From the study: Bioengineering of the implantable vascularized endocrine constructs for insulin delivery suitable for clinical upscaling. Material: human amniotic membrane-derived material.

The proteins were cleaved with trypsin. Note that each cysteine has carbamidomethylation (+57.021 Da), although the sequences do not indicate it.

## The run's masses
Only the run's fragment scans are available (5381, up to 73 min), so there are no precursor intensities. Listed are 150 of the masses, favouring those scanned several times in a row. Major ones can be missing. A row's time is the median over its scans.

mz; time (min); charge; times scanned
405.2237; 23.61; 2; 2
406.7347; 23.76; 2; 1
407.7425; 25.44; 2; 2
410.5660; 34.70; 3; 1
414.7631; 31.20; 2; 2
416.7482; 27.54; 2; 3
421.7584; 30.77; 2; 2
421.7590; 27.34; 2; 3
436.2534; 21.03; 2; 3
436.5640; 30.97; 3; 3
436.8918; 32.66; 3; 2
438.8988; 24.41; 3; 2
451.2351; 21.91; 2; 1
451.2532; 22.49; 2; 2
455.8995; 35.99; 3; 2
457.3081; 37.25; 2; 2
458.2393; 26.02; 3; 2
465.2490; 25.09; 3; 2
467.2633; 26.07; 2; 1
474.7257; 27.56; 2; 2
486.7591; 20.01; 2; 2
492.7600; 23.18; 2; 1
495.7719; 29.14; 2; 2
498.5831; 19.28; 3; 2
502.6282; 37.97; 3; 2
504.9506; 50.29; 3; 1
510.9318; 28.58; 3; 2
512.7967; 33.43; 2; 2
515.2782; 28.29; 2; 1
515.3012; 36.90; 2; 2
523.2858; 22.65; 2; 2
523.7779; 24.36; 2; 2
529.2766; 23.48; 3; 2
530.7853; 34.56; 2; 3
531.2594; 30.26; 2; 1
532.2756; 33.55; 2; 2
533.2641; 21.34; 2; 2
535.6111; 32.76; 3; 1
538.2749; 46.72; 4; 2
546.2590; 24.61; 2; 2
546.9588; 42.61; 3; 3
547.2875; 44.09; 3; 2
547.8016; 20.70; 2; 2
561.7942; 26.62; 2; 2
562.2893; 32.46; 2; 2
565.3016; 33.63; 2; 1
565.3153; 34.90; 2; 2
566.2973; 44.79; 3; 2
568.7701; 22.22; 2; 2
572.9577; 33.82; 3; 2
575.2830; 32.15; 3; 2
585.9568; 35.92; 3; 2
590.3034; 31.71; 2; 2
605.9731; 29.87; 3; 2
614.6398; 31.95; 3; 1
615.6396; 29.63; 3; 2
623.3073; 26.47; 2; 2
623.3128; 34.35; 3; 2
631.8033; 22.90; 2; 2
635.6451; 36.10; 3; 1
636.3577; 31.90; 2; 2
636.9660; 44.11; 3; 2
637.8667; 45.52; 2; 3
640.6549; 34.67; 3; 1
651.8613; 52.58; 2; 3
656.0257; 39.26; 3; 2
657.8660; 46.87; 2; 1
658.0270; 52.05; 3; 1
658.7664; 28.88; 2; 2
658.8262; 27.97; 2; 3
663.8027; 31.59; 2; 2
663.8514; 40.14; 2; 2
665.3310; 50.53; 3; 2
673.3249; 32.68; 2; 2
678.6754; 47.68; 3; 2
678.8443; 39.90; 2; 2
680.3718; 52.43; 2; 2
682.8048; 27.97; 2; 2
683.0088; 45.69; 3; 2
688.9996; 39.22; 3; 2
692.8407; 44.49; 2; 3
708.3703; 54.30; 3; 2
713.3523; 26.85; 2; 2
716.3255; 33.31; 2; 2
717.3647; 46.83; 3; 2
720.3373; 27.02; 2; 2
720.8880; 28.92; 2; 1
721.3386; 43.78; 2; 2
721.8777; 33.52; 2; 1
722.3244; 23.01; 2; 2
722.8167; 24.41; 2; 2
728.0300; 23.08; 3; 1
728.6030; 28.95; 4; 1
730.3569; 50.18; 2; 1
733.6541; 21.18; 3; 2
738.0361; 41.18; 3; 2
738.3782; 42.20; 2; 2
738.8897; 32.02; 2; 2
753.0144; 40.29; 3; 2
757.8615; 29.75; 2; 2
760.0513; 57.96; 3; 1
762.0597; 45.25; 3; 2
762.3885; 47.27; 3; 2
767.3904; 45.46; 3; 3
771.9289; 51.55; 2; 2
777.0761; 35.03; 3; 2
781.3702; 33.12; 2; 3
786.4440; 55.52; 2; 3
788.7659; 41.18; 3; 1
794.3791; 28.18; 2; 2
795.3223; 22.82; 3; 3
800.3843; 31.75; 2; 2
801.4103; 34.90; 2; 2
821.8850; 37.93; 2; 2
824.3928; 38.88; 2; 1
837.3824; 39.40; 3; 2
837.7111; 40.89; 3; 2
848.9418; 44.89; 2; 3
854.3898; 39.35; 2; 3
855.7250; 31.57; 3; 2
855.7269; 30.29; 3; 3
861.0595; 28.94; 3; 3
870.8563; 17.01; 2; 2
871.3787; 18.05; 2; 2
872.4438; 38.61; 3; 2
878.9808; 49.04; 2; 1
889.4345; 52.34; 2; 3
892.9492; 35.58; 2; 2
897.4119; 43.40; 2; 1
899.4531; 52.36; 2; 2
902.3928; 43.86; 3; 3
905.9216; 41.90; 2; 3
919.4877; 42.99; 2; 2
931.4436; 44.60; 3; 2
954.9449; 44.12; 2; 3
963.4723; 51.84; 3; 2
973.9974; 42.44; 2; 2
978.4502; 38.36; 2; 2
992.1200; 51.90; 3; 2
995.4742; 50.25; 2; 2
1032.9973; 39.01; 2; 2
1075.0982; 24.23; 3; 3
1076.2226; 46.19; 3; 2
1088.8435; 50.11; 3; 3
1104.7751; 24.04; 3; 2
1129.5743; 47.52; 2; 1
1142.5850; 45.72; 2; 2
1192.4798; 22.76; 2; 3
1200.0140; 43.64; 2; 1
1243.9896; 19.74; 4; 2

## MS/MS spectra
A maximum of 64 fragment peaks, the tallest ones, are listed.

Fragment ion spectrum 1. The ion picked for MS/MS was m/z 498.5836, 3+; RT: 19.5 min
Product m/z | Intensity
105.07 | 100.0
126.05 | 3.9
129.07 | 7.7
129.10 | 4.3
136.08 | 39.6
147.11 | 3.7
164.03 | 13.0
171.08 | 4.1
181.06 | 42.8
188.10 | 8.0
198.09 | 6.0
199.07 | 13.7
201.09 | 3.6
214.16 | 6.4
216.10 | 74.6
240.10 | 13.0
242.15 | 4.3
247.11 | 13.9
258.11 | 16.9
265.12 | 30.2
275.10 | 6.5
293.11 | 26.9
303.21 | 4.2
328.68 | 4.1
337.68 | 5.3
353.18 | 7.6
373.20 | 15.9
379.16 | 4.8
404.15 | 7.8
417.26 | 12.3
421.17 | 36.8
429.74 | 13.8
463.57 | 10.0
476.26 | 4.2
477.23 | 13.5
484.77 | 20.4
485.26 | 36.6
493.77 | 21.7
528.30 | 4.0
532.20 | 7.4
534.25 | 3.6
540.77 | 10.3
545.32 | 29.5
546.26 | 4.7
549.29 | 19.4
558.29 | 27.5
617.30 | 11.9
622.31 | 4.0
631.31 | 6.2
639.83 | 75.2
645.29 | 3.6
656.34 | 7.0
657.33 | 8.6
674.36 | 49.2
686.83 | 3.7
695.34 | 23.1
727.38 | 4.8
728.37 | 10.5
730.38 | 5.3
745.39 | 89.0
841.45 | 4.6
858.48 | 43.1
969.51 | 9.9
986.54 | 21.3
First choice: SQYEQLAEQNRK
Conf.: 99%
Other contenders: none found
Identified fragments:
y6	745.39
y10^2+	639.83
b2	216.10
y5	674.36
y7	858.48
immonium Y	136.08
int QYE	421.17
y8-NH3^2+	485.26
int YE-CO	265.12
y4	545.32
y9^2+	558.29
int YE	293.11
y11-NH3^2+	695.34
y8^2+	493.77
y8	986.54
y8-H2O^2+	484.77
y9-H2O^2+	549.29
int EQ	258.11
y6^2+	373.20
y7^2+	429.74
b2-NH3	199.07
int EQ-H2O	240.10
y6-NH3	728.37
y8-NH3	969.51
y5-NH3	657.33
a2	188.10
y5-H2O	656.34
int YE-H2O	275.10
int QL-CO	214.16
y10-NH3^2+	631.31
b2-H2O	198.09
y5^2+	337.68
b3	379.16
y6-H2O	727.38
y7-NH3	841.45
int QL	242.15
y1-H2O	129.10
y2	303.21
y5-H2O^2+	328.68
y1	147.11
int AE	201.09
int YEQL	534.25

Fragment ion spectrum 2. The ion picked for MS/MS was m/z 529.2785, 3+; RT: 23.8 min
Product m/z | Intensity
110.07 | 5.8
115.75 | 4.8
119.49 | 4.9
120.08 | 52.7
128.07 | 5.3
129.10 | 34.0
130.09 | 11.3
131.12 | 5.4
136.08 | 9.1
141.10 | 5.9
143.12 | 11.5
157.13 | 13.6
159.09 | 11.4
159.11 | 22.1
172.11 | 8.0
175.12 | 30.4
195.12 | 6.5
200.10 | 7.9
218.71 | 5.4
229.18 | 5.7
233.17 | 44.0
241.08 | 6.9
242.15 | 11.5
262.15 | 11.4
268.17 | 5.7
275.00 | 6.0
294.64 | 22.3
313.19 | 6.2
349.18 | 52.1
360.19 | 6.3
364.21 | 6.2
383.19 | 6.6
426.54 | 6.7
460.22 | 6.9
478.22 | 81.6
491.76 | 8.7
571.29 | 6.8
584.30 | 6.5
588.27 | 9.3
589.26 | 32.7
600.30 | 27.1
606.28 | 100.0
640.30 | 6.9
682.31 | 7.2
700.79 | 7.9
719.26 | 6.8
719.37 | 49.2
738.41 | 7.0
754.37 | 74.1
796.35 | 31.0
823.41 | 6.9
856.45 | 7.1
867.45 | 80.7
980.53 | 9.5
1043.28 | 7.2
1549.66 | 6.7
First choice: KVEQDPGLLQESSR
Conf.: 99%
Other contenders: none found
Identified fragments:
y5	606.28
y4	478.22
b8	867.45
b7	754.37
y3	349.18
y6	719.37
y5-NH3	589.26
y1	175.12
b5	600.30
y5-H2O^2+	294.64
int LQ	242.15
y2	262.15
y5-H2O	588.27
y4-H2O	460.22
int DPGL	383.19
y6^2+	360.19
int PGL	268.17

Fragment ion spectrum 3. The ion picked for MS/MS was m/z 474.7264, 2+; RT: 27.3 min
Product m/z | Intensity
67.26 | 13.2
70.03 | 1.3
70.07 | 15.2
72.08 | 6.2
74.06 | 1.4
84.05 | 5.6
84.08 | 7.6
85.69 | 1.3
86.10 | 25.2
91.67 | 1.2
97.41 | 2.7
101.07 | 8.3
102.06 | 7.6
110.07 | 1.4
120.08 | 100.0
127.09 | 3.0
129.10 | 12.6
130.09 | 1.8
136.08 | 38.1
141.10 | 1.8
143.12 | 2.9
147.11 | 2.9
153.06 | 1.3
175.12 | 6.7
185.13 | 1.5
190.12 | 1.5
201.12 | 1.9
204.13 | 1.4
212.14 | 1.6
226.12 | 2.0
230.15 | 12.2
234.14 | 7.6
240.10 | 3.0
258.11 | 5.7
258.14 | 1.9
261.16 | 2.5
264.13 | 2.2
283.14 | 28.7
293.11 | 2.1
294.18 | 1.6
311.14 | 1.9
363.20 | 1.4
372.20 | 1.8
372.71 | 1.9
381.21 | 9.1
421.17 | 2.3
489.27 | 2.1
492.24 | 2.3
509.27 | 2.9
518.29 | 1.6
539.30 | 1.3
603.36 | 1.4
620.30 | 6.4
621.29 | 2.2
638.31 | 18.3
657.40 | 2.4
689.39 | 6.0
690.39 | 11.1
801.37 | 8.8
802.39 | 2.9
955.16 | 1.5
First choice: FYEQFSK
Conf.: 99%
Other contenders: none found
Identified fragments:
immonium F	120.08
immonium Y	136.08
a2	283.14
y5	638.31
y1-H2O	129.10
y3	381.21
y6	801.37
immonium Q	101.07
immonium K-NH3	84.08
y2	234.14
immonium E	102.06
y5-H2O	620.30
int EQ	258.11
immonium E-H2O	84.05
int EQ-H2O	240.10
y4	509.27
y1	147.11
y4-NH3	492.24
int YEQ	421.17
y5-NH3	621.29
int YE	293.11
b2	311.14
y1-NH3	130.09
y3-H2O	363.20

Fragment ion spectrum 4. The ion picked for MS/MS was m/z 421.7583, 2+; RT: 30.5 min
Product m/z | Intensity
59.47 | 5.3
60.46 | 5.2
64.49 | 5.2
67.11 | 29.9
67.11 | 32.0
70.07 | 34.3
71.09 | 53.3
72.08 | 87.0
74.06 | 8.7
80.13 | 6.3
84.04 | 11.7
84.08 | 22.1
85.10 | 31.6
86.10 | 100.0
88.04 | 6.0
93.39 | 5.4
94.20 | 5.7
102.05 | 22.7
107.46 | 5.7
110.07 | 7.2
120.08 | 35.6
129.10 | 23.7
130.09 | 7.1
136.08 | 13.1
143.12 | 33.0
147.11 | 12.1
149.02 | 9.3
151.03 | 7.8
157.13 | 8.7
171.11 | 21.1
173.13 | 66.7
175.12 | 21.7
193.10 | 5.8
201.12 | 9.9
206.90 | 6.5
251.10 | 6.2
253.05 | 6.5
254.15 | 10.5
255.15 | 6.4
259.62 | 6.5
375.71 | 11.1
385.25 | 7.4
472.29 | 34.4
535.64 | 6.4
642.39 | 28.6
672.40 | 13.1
First choice: VATVSLPR
Conf.: 90%
Other contenders: none found
Identified fragments:
immonium L/I	86.10
immonium V	72.08
int TV-CO	173.13
y4	472.29
immonium P	70.07
a2	143.12
y1	175.12
b2	171.11
y6	672.40
b3-H2O	254.15
int TV	201.12
immonium T	74.06
y3	385.25
y2-NH3	255.15

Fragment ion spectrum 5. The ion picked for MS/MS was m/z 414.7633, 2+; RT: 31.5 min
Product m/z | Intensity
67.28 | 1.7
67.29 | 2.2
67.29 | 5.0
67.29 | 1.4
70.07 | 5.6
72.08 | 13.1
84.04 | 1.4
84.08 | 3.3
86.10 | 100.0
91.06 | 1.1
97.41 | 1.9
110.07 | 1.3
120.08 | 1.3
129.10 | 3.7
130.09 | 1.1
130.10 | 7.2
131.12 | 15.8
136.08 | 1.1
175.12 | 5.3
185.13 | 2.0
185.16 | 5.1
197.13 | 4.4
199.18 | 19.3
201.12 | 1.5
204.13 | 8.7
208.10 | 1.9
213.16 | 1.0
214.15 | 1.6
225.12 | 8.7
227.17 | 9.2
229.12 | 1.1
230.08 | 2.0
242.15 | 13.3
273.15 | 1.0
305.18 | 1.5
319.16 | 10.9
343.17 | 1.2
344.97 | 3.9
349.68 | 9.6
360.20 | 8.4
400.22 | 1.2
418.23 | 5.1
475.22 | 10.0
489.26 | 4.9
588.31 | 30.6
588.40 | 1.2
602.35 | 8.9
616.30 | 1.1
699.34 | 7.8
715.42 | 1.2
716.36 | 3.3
First choice: LLLAPSSK
Conf.: 70%
Other contenders: LLLLNDK (15%)
Identified fragments (best match):
immonium L/I	86.10
a2	199.18
b2	227.17
y6	602.35
immonium P	70.07
y4	418.23
y5	489.26
y1-H2O	129.10
immonium K-NH3	84.08
int LA	185.13
y4-H2O	400.22
y1-NH3	130.09

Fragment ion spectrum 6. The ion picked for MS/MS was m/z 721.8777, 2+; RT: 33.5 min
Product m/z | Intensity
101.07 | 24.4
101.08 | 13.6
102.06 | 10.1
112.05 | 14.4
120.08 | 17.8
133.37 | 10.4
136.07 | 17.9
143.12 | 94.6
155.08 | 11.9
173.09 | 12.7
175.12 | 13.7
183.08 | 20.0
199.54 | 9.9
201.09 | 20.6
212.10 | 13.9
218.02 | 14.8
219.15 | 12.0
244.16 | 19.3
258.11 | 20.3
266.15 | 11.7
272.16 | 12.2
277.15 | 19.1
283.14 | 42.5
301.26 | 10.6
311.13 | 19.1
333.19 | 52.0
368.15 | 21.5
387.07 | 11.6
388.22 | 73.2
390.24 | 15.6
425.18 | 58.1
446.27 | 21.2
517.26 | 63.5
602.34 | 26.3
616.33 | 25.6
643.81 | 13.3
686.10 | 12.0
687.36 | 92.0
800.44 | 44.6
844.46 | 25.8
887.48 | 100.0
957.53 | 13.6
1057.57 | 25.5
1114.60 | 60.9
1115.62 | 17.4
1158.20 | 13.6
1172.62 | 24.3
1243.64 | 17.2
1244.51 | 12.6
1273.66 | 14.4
First choice: EAGAGGLSIAVEGPSK
Conf.: 99%
Other contenders: none found
Identified fragments:
y9	887.48
y7	687.36
y4	388.22
y5	517.26
y12	1114.60
b6-H2O	425.18
y8	800.44
y6	616.33
b5-H2O	368.15
b2	201.09
b3	258.11
b2-H2O	183.08
b4-H2O	311.13
a2	173.09
int SIA	272.16
int GP	155.08
a1	102.06

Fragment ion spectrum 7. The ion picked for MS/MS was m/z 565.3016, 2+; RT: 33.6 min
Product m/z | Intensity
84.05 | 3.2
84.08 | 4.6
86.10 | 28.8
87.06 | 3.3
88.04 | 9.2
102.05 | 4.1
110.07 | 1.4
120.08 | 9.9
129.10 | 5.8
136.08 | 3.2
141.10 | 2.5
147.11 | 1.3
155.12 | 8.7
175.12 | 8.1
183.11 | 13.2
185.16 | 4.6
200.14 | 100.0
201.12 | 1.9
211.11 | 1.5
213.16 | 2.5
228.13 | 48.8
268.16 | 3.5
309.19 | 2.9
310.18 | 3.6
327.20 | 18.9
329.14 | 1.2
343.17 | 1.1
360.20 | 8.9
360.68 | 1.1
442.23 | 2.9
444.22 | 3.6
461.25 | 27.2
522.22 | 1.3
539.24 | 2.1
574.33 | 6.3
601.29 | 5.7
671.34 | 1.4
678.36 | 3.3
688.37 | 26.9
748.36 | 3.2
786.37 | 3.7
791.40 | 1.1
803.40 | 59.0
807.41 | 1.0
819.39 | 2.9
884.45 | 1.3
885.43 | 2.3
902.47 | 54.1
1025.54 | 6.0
First choice: NLVDNITGQR
Conf.: 99%
Other contenders: none found
Identified fragments:
a2	200.14
y7	803.40
y8	902.47
b2	228.13
immonium L/I	86.10
y4	461.25
y6	688.37
b3	327.20
immonium D	88.04
y3	360.20
y1	175.12
y5	574.33
int LV-CO	185.16
y7-NH3	786.37
y4-NH3	444.22
b3-NH3	310.18
a1	87.06
immonium Q-NH3	84.05
b3-H2O	309.19
b4	442.23
int LV	213.16
y8-NH3	885.43
b5-NH3	539.24
b2-NH3	211.11
y6-NH3	671.34
y8-H2O	884.45
int VDN	329.14

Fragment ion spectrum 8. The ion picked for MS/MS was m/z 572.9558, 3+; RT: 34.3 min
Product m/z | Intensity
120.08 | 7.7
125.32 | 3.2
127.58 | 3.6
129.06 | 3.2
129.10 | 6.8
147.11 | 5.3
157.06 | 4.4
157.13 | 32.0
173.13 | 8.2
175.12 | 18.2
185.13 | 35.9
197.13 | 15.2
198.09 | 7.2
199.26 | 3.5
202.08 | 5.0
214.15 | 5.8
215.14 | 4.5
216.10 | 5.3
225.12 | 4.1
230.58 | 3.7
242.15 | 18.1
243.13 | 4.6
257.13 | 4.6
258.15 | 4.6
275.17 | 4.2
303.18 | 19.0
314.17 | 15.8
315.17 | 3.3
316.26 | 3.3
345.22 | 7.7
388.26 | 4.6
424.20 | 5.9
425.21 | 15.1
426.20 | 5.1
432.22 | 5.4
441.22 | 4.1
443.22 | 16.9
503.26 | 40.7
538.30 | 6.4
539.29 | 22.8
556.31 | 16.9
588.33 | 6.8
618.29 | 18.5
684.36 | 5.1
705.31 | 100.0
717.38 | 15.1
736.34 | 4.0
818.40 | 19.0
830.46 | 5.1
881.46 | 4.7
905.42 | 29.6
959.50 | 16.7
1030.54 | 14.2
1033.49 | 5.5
First choice: QISNLQQSISDAEQR
Conf.: 99%
Other contenders: none found
Identified fragments:
y6	705.31
y4	503.26
y8	905.42
b5-NH3	539.29
y7	818.40
y2	303.18
y5	618.29
y1	175.12
b2	242.15
b4	443.22
b5	556.31
b4-H2O	425.21
int QS-H2O	198.09
b5-H2O	538.30
a2	214.15
y9	1033.49
y3	432.22
int QS	216.10
b4-NH3	426.20
b6	684.36
int SN	202.08
int QQ	257.13
b2-NH3	225.12
int ISN	315.17

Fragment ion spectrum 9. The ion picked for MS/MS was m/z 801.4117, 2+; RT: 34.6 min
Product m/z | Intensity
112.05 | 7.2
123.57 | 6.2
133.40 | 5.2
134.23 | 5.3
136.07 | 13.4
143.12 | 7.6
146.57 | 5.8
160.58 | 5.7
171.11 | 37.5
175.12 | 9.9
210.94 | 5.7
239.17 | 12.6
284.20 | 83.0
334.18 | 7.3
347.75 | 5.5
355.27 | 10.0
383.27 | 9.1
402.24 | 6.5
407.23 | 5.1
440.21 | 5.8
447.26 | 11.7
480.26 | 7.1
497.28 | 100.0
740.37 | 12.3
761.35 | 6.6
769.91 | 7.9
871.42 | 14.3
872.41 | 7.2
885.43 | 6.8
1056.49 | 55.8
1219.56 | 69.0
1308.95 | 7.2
First choice: VALVYGQMNEPPGAR
Conf.: 99%
Other contenders: none found
Identified fragments:
y5	497.28
b3	284.20
y11	1219.56
y10	1056.49
b2	171.11
y8	871.42
immonium Y	136.07
y7	740.37
int ALVY	447.26
a4	355.27
y1	175.12
b4	383.27
a2	143.12
y5-NH3	480.26

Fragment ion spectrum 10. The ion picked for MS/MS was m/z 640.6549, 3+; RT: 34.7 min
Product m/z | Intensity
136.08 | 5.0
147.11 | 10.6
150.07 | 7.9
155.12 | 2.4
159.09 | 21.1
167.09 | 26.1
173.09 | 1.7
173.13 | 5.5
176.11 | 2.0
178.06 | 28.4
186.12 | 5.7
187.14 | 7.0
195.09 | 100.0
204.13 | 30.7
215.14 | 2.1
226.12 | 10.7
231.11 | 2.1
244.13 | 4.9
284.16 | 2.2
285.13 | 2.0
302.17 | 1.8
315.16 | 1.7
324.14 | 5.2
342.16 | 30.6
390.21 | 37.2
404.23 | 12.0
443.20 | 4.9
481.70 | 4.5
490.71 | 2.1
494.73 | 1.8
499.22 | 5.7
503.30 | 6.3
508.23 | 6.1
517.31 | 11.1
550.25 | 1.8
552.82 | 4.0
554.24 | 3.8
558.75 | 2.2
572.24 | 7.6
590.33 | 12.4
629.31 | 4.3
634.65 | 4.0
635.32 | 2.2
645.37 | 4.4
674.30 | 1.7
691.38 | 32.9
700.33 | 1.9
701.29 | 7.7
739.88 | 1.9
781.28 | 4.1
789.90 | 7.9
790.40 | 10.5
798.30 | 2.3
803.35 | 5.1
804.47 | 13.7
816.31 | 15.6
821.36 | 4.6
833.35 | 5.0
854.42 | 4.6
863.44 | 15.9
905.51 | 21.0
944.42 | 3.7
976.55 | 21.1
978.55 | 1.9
First choice: GHFTEEDKATITSLWGK
Conf.: 99%
Other contenders: none found
Identified fragments:
b2	195.09
y3	390.21
y6	691.38
y2	204.13
b3	342.16
a2	167.09
immonium W	159.09
y9	976.55
y8	905.51
y15^2+	863.44
b7	816.31
y7	804.47
y5	590.33
y1	147.11
y14^2+ isotope	790.40
y14^2+	789.90
b6	701.29
b5	572.24
int TI-CO	187.14
y4	503.30
b9^2+	508.23
y2-H2O	186.12
b9-H2O^2+	499.22
b3-H2O	324.14
b4	443.20
int DK	244.13
y15-H2O^2+	854.42
precursor-H2O^3+	634.65
y10^2+	552.82
b5-H2O	554.24
b8	944.42
b7-H2O	798.30
b10^2+	558.75
int ITS-H2O	284.16
int TI	215.14
int HF	285.13
b13-H2O^2+	700.33
int ITS	302.17
int DKA	315.16
int AT	173.09

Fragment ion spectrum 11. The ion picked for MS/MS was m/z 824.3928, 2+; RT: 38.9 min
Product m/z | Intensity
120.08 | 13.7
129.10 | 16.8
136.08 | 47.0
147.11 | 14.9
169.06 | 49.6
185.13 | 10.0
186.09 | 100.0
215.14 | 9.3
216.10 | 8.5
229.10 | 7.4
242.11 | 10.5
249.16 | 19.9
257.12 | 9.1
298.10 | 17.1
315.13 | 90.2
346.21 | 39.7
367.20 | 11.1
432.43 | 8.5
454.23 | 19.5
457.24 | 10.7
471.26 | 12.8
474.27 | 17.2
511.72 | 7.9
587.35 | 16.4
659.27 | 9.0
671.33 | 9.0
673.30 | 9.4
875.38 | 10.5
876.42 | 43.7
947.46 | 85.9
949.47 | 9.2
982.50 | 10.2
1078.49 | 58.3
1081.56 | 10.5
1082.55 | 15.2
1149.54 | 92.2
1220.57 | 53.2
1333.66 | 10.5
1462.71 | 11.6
First choice: GQELAAMACELQAQK
Conf.: 99%
Other contenders: none found
Identified fragments:
b2	186.09
y10	1149.54
b3	315.13
y8	947.46
y9	1078.49
y11	1220.57
b2-NH3	169.06
y7	876.42
y3	346.21
y4	474.27
b3-NH3	298.10
y1-H2O	129.10
y5	587.35
y1	147.11
y13	1462.71
y4-NH3	457.24
y12	1333.66
int LA	185.13

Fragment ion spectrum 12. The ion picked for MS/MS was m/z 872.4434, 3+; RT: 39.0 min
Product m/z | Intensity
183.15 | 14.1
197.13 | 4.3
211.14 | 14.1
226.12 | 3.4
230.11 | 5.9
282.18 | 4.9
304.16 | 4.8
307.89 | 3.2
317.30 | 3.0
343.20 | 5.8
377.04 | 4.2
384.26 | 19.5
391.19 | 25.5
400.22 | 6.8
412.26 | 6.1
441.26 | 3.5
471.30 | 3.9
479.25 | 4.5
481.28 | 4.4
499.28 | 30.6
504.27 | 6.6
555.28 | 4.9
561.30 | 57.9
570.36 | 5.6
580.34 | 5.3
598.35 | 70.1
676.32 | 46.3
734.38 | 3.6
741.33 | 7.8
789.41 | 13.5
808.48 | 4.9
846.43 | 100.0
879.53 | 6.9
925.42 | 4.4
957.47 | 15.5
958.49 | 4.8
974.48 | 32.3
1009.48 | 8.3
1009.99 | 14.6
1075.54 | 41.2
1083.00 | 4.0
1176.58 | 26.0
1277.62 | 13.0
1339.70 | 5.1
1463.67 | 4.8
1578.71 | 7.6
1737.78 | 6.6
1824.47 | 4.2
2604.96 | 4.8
First choice: VDKGVVPLAGTDGETTTQGLDGLSER
Conf.: 99%
Other contenders: none found
Identified fragments:
y8	846.43
b6	598.35
y5	561.30
y6	676.32
y10	1075.54
y9	974.48
b5	499.28
y11	1176.58
y3	391.19
int KGVV	384.26
y9-NH3	957.47
y20^2+ isotope	1009.99
int PL-CO	183.15
int PL	211.14
y7	789.41
y12	1277.62
y20^2+	1009.48
y15	1578.71
b9	879.53
b4	400.22
y4	504.27
int TQ	230.11
b3	343.20
a6	570.36
b6-H2O	580.34
int PLAGTD	555.28
b8	808.48
int PLA	282.18
y14	1463.67
y2	304.16
b5-H2O	481.28
int VP	197.13

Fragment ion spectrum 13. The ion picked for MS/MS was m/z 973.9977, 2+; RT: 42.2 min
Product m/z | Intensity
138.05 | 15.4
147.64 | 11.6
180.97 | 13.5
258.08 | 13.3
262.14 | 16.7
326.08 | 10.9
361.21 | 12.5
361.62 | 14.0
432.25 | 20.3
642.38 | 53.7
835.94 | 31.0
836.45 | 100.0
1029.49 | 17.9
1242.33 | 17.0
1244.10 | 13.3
First choice: EFPGFLENQKDPLAVDK
Conf.: 90%
Other contenders: none found
Identified fragments:
y6	642.38
y15^2+	835.94
y4	432.25
y2	262.14
y3	361.21

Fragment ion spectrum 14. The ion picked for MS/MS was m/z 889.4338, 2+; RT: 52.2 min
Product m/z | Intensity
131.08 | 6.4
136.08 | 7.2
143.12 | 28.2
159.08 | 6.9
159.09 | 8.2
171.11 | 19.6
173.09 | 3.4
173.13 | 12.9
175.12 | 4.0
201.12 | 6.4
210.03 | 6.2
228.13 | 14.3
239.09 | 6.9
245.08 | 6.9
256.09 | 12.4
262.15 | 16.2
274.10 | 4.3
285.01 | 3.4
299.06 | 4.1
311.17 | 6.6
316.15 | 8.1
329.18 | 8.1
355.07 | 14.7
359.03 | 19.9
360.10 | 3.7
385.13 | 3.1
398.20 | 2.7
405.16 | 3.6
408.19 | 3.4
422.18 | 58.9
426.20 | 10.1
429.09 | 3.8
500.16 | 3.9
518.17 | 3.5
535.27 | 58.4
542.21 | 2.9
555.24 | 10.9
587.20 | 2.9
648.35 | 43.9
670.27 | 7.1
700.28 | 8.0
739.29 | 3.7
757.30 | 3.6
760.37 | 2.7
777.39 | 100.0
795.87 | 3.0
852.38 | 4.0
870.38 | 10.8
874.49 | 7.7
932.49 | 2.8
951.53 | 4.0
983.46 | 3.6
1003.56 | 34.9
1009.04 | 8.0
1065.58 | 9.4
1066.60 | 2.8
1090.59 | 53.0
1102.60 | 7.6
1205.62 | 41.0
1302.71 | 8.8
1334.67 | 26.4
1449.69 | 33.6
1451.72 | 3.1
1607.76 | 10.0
First choice: GLGTDEDSLIEIICSR
Conf.: 99%
Other contenders: none found
Identified fragments:
y6	777.39
y3	422.18
y4	535.27
y9	1090.59
y5	648.35
y10	1205.62
y8	1003.56
y12	1449.69
a2	143.12
y11	1334.67
b2	171.11
y2	262.15
b3	228.13
int SL-CO	173.13
int GTD-H2O	256.09
b6-H2O	555.24
b9-H2O	870.38
b5-H2O	426.20
y14	1607.76
b4	329.18
int DSL	316.15
b7-H2O	670.27
int GT	159.08
int DE	245.08
b4-H2O	311.17
int GT-CO	131.08
int SL	201.12
int GTD	274.10
y1	175.12
int DED	360.10
y3-NH3	405.16
b10-H2O	983.46
b8-H2O	757.30
y14-NH3^2+	795.87
y6-NH3	760.37

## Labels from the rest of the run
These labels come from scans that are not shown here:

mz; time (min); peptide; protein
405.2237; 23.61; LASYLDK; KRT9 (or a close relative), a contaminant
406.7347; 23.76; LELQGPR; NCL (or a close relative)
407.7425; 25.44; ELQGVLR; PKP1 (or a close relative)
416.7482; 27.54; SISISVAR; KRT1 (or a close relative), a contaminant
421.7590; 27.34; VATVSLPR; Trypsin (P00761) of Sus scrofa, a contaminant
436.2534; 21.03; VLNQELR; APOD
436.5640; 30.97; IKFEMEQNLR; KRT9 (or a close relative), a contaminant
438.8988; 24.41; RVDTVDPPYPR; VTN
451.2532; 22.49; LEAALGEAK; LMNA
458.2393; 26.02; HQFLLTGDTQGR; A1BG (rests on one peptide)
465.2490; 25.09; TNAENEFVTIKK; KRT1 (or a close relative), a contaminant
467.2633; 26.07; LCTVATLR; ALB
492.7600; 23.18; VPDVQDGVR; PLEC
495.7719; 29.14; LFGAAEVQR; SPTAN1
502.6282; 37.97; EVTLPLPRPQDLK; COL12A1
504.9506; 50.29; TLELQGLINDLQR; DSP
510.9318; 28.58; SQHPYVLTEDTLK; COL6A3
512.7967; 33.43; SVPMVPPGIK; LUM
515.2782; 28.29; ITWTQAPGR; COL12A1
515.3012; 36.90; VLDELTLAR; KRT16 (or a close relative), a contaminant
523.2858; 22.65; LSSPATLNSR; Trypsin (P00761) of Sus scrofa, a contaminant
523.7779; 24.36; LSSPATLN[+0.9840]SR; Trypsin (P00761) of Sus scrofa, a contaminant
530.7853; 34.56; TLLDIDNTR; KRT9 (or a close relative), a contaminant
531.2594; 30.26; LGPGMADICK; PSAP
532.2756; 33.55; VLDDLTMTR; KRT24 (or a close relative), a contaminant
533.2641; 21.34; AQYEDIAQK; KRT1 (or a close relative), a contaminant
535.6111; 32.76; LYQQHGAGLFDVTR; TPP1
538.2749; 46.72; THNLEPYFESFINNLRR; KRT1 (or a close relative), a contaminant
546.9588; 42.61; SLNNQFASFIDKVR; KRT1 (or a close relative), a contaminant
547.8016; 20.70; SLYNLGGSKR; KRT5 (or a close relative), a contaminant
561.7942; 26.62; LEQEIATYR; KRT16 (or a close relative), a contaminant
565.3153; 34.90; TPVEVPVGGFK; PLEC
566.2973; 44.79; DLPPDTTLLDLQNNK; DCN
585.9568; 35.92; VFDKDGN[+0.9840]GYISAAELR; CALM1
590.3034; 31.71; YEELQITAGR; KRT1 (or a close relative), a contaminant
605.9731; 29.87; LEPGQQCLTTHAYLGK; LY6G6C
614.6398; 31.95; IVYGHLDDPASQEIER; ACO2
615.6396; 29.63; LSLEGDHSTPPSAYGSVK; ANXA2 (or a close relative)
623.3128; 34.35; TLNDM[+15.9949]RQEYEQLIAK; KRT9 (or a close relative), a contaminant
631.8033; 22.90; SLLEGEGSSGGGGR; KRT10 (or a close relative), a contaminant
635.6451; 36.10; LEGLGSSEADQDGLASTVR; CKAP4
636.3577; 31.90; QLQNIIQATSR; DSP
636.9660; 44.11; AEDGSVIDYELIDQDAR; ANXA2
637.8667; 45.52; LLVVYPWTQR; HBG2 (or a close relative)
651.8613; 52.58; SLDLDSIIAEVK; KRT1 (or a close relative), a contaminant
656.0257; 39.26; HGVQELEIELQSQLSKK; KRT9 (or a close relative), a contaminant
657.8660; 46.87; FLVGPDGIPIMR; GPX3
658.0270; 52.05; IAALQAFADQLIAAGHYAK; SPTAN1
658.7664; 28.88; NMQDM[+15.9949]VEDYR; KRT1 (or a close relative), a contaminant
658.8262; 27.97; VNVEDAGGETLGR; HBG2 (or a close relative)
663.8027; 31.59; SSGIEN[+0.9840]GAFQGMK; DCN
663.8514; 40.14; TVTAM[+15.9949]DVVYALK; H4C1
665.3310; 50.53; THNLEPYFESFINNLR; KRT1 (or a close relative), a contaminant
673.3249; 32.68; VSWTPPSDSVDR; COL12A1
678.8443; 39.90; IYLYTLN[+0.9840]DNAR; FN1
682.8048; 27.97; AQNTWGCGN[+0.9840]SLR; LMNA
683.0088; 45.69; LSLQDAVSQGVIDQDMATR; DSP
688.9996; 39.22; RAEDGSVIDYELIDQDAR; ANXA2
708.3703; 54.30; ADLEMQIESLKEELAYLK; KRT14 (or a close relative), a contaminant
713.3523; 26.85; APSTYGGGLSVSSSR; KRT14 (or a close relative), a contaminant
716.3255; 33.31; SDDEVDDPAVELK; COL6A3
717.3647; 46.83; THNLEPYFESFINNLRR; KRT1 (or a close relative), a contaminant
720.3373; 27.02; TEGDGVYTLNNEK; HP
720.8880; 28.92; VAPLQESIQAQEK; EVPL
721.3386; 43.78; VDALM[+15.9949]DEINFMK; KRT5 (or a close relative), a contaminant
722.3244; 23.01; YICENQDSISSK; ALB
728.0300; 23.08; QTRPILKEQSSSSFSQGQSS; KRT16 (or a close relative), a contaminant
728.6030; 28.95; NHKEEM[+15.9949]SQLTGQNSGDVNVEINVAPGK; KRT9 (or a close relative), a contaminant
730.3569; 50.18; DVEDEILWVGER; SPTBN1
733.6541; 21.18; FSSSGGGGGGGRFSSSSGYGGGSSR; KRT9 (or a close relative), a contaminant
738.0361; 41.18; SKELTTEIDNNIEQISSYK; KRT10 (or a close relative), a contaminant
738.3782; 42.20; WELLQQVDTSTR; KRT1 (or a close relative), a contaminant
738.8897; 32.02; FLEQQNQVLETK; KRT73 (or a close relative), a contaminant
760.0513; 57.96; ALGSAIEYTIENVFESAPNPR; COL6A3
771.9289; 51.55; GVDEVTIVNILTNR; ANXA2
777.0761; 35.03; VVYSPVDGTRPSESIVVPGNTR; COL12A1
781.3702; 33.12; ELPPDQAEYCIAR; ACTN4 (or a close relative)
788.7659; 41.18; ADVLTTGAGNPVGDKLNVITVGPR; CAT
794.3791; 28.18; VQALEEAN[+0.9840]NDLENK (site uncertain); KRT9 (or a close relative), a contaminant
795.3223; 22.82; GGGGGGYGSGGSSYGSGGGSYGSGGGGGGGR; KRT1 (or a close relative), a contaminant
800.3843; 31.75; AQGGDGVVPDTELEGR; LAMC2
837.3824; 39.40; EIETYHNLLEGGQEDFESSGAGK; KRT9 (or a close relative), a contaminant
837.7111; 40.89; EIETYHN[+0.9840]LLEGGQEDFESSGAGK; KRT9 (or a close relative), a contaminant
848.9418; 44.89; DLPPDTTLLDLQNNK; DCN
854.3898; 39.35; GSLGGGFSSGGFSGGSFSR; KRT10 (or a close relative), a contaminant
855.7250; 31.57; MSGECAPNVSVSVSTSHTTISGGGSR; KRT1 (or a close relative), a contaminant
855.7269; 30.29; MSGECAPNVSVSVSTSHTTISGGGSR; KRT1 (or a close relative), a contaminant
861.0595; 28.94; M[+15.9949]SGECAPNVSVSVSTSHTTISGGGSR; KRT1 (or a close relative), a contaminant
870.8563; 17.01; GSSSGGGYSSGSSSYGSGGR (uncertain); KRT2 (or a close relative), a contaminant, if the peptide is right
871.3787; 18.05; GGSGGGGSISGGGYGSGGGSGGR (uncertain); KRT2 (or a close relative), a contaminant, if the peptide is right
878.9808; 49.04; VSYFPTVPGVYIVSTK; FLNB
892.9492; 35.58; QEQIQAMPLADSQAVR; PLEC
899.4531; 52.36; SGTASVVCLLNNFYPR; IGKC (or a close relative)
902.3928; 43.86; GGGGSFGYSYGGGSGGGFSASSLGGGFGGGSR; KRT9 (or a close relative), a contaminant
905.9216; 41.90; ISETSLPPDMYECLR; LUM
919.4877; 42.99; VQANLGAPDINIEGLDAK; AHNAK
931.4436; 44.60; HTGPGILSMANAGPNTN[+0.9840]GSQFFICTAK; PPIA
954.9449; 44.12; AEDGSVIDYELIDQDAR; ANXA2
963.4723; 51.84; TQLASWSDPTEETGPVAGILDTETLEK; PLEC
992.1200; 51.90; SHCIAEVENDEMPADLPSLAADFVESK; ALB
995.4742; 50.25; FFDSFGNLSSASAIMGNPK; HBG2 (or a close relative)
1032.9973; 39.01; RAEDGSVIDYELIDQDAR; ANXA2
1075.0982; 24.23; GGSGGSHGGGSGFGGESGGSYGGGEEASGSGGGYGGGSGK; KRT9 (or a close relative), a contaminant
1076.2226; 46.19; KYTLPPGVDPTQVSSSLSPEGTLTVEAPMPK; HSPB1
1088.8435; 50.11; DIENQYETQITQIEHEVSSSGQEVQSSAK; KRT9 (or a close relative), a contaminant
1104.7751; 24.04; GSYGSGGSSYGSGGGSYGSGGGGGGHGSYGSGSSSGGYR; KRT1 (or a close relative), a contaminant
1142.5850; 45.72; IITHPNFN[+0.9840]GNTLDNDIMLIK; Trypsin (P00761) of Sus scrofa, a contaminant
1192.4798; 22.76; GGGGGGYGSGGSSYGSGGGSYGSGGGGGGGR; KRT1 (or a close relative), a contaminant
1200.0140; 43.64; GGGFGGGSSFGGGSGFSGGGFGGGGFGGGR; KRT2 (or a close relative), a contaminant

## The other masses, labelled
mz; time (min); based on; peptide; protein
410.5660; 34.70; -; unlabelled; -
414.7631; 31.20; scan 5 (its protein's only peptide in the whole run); LLLAPSSK (uncertain); MOV10, if the peptide is right (rests on one peptide)
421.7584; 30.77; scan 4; VATVSLPR; Trypsin (P00761) of Sus scrofa, a contaminant
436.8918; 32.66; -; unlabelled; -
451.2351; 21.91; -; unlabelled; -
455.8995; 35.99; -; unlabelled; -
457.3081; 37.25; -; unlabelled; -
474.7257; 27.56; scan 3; FYEQFSK; HSP90AA1
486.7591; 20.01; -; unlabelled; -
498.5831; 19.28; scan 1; SQYEQLAEQNRK; KRT10 (or a close relative), a contaminant
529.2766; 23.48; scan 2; KVEQDPGLLQESSR; EVPL
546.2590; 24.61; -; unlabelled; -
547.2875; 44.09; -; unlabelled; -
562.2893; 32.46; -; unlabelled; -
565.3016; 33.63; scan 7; NLVDNITGQR; PLEC
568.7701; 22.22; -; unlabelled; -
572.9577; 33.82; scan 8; QISNLQQSISDAEQR; KRT1 (or a close relative), a contaminant
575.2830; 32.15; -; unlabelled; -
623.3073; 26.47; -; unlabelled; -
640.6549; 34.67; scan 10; GHFTEEDKATITSLWGK; HBG2 (or a close relative)
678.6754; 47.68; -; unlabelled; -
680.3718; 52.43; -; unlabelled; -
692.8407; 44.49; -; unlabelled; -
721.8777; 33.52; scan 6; EAGAGGLSIAVEGPSK; FLNB (or a close relative)
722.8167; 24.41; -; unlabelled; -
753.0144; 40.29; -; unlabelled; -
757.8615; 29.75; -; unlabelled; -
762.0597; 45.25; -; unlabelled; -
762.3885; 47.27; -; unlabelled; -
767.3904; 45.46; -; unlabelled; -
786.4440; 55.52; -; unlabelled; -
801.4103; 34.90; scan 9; VALVYGQMNEPPGAR; ATP5F1B
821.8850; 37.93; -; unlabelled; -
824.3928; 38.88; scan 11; GQELAAMACELQAQK; PPL
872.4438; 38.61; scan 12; VDKGVVPLAGTDGETTTQGLDGLSER; ALDOC
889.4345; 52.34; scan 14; GLGTDEDSLIEIICSR; ANXA2 (or a close relative)
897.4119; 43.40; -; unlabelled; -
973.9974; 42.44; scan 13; EFPGFLENQKDPLAVDK; S100A10
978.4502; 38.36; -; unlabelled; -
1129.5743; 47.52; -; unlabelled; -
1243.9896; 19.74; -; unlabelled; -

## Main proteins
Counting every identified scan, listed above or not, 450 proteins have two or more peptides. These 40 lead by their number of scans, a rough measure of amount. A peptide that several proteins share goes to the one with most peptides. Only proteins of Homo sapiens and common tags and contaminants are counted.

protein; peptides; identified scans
Plectin (PLEC, Q15149); 160; 176
Tenascin-X (TNXB, P22105); 114; 133
Keratin, type II cytoskeletal 1 (KRT1, P04264), a common contaminant; 44; 125
Neuroblast differentiation-associated protein AHNAK (AHNAK, Q09666); 115; 123
Filamin-B (FLNB, O75369); 91; 106
Collagen alpha-1(XII) chain (COL12A1, Q99715); 83; 103
Keratin, type I cytoskeletal 9 (KRT9, P35527), a common contaminant; 39; 93
Collagen alpha-3(VI) chain (COL6A3, P12111); 74; 84
Filamin-A (FLNA, P21333); 61; 68
Albumin (ALB, P02768); 39; 57
Keratin, type I cytoskeletal 10 (KRT10, P13645), a common contaminant; 33; 55
Fibronectin (FN1, P02751); 45; 54
Prelamin-A/C (LMNA, P02545); 38; 53
Desmoplakin (DSP, P15924); 44; 49
Spectrin beta chain, non-erythrocytic 1 (SPTBN1, Q01082); 45; 47
Epiplakin (EPPK1, P58107); 43; 47
Annexin A2 (ANXA2, P07355); 26; 47
Keratin, type I cytoskeletal 16 (KRT16, P08779), a common contaminant; 30; 46
Vimentin (VIM, P08670); 30; 45
Spectrin alpha chain, non-erythrocytic 1 (SPTAN1, Q13813); 44; 44
Keratin, type II cytoskeletal 2 epidermal (KRT2, P35908), a common contaminant; 31; 43
Actin, cytoplasmic 2 (ACTG1, P63261) (or a close relative); 21; 41
Periplakin (PPL, O60437); 38; 38
Fibrillin-1 (FBN1, P35555); 34; 34
Envoplakin (EVPL, Q92817); 32; 32
Basement membrane-specific heparan sulfate proteoglycan core protein (HSPG2, P98160); 31; 32
Keratin, type II cytoskeletal 6A (KRT6A, P02538), a common contaminant; 27; 32
Transforming growth factor-beta-induced protein ig-h3 (TGFBI, Q15582); 25; 32
Keratin, type II cytoskeletal 8 (KRT8, P05787); 25; 32
Alpha-actinin-4 (ACTN4, O43707); 26; 30
Trypsin (P00761, Sus scrofa), a common contaminant; 8; 28
Fibrinogen beta chain (FGB, P02675); 22; 27
Protein AHNAK2 (AHNAK2, Q8IVF2); 24; 26
Myosin-14 (MYH14, Q7Z406); 24; 26
Endoplasmic reticulum chaperone BiP (HSPA5, P11021); 23; 26
Protein disulfide-isomerase (P4HB, P07237); 22; 25
Keratin, type I cytoskeletal 19 (KRT19, P08727); 20; 25
Keratin, type I cytoskeletal 14 (KRT14, P02533), a common contaminant; 14; 25
Cytoskeleton-associated protein 4 (CKAP4, Q07065); 22; 24
Junction plakoglobin (JUP, P14923); 20; 23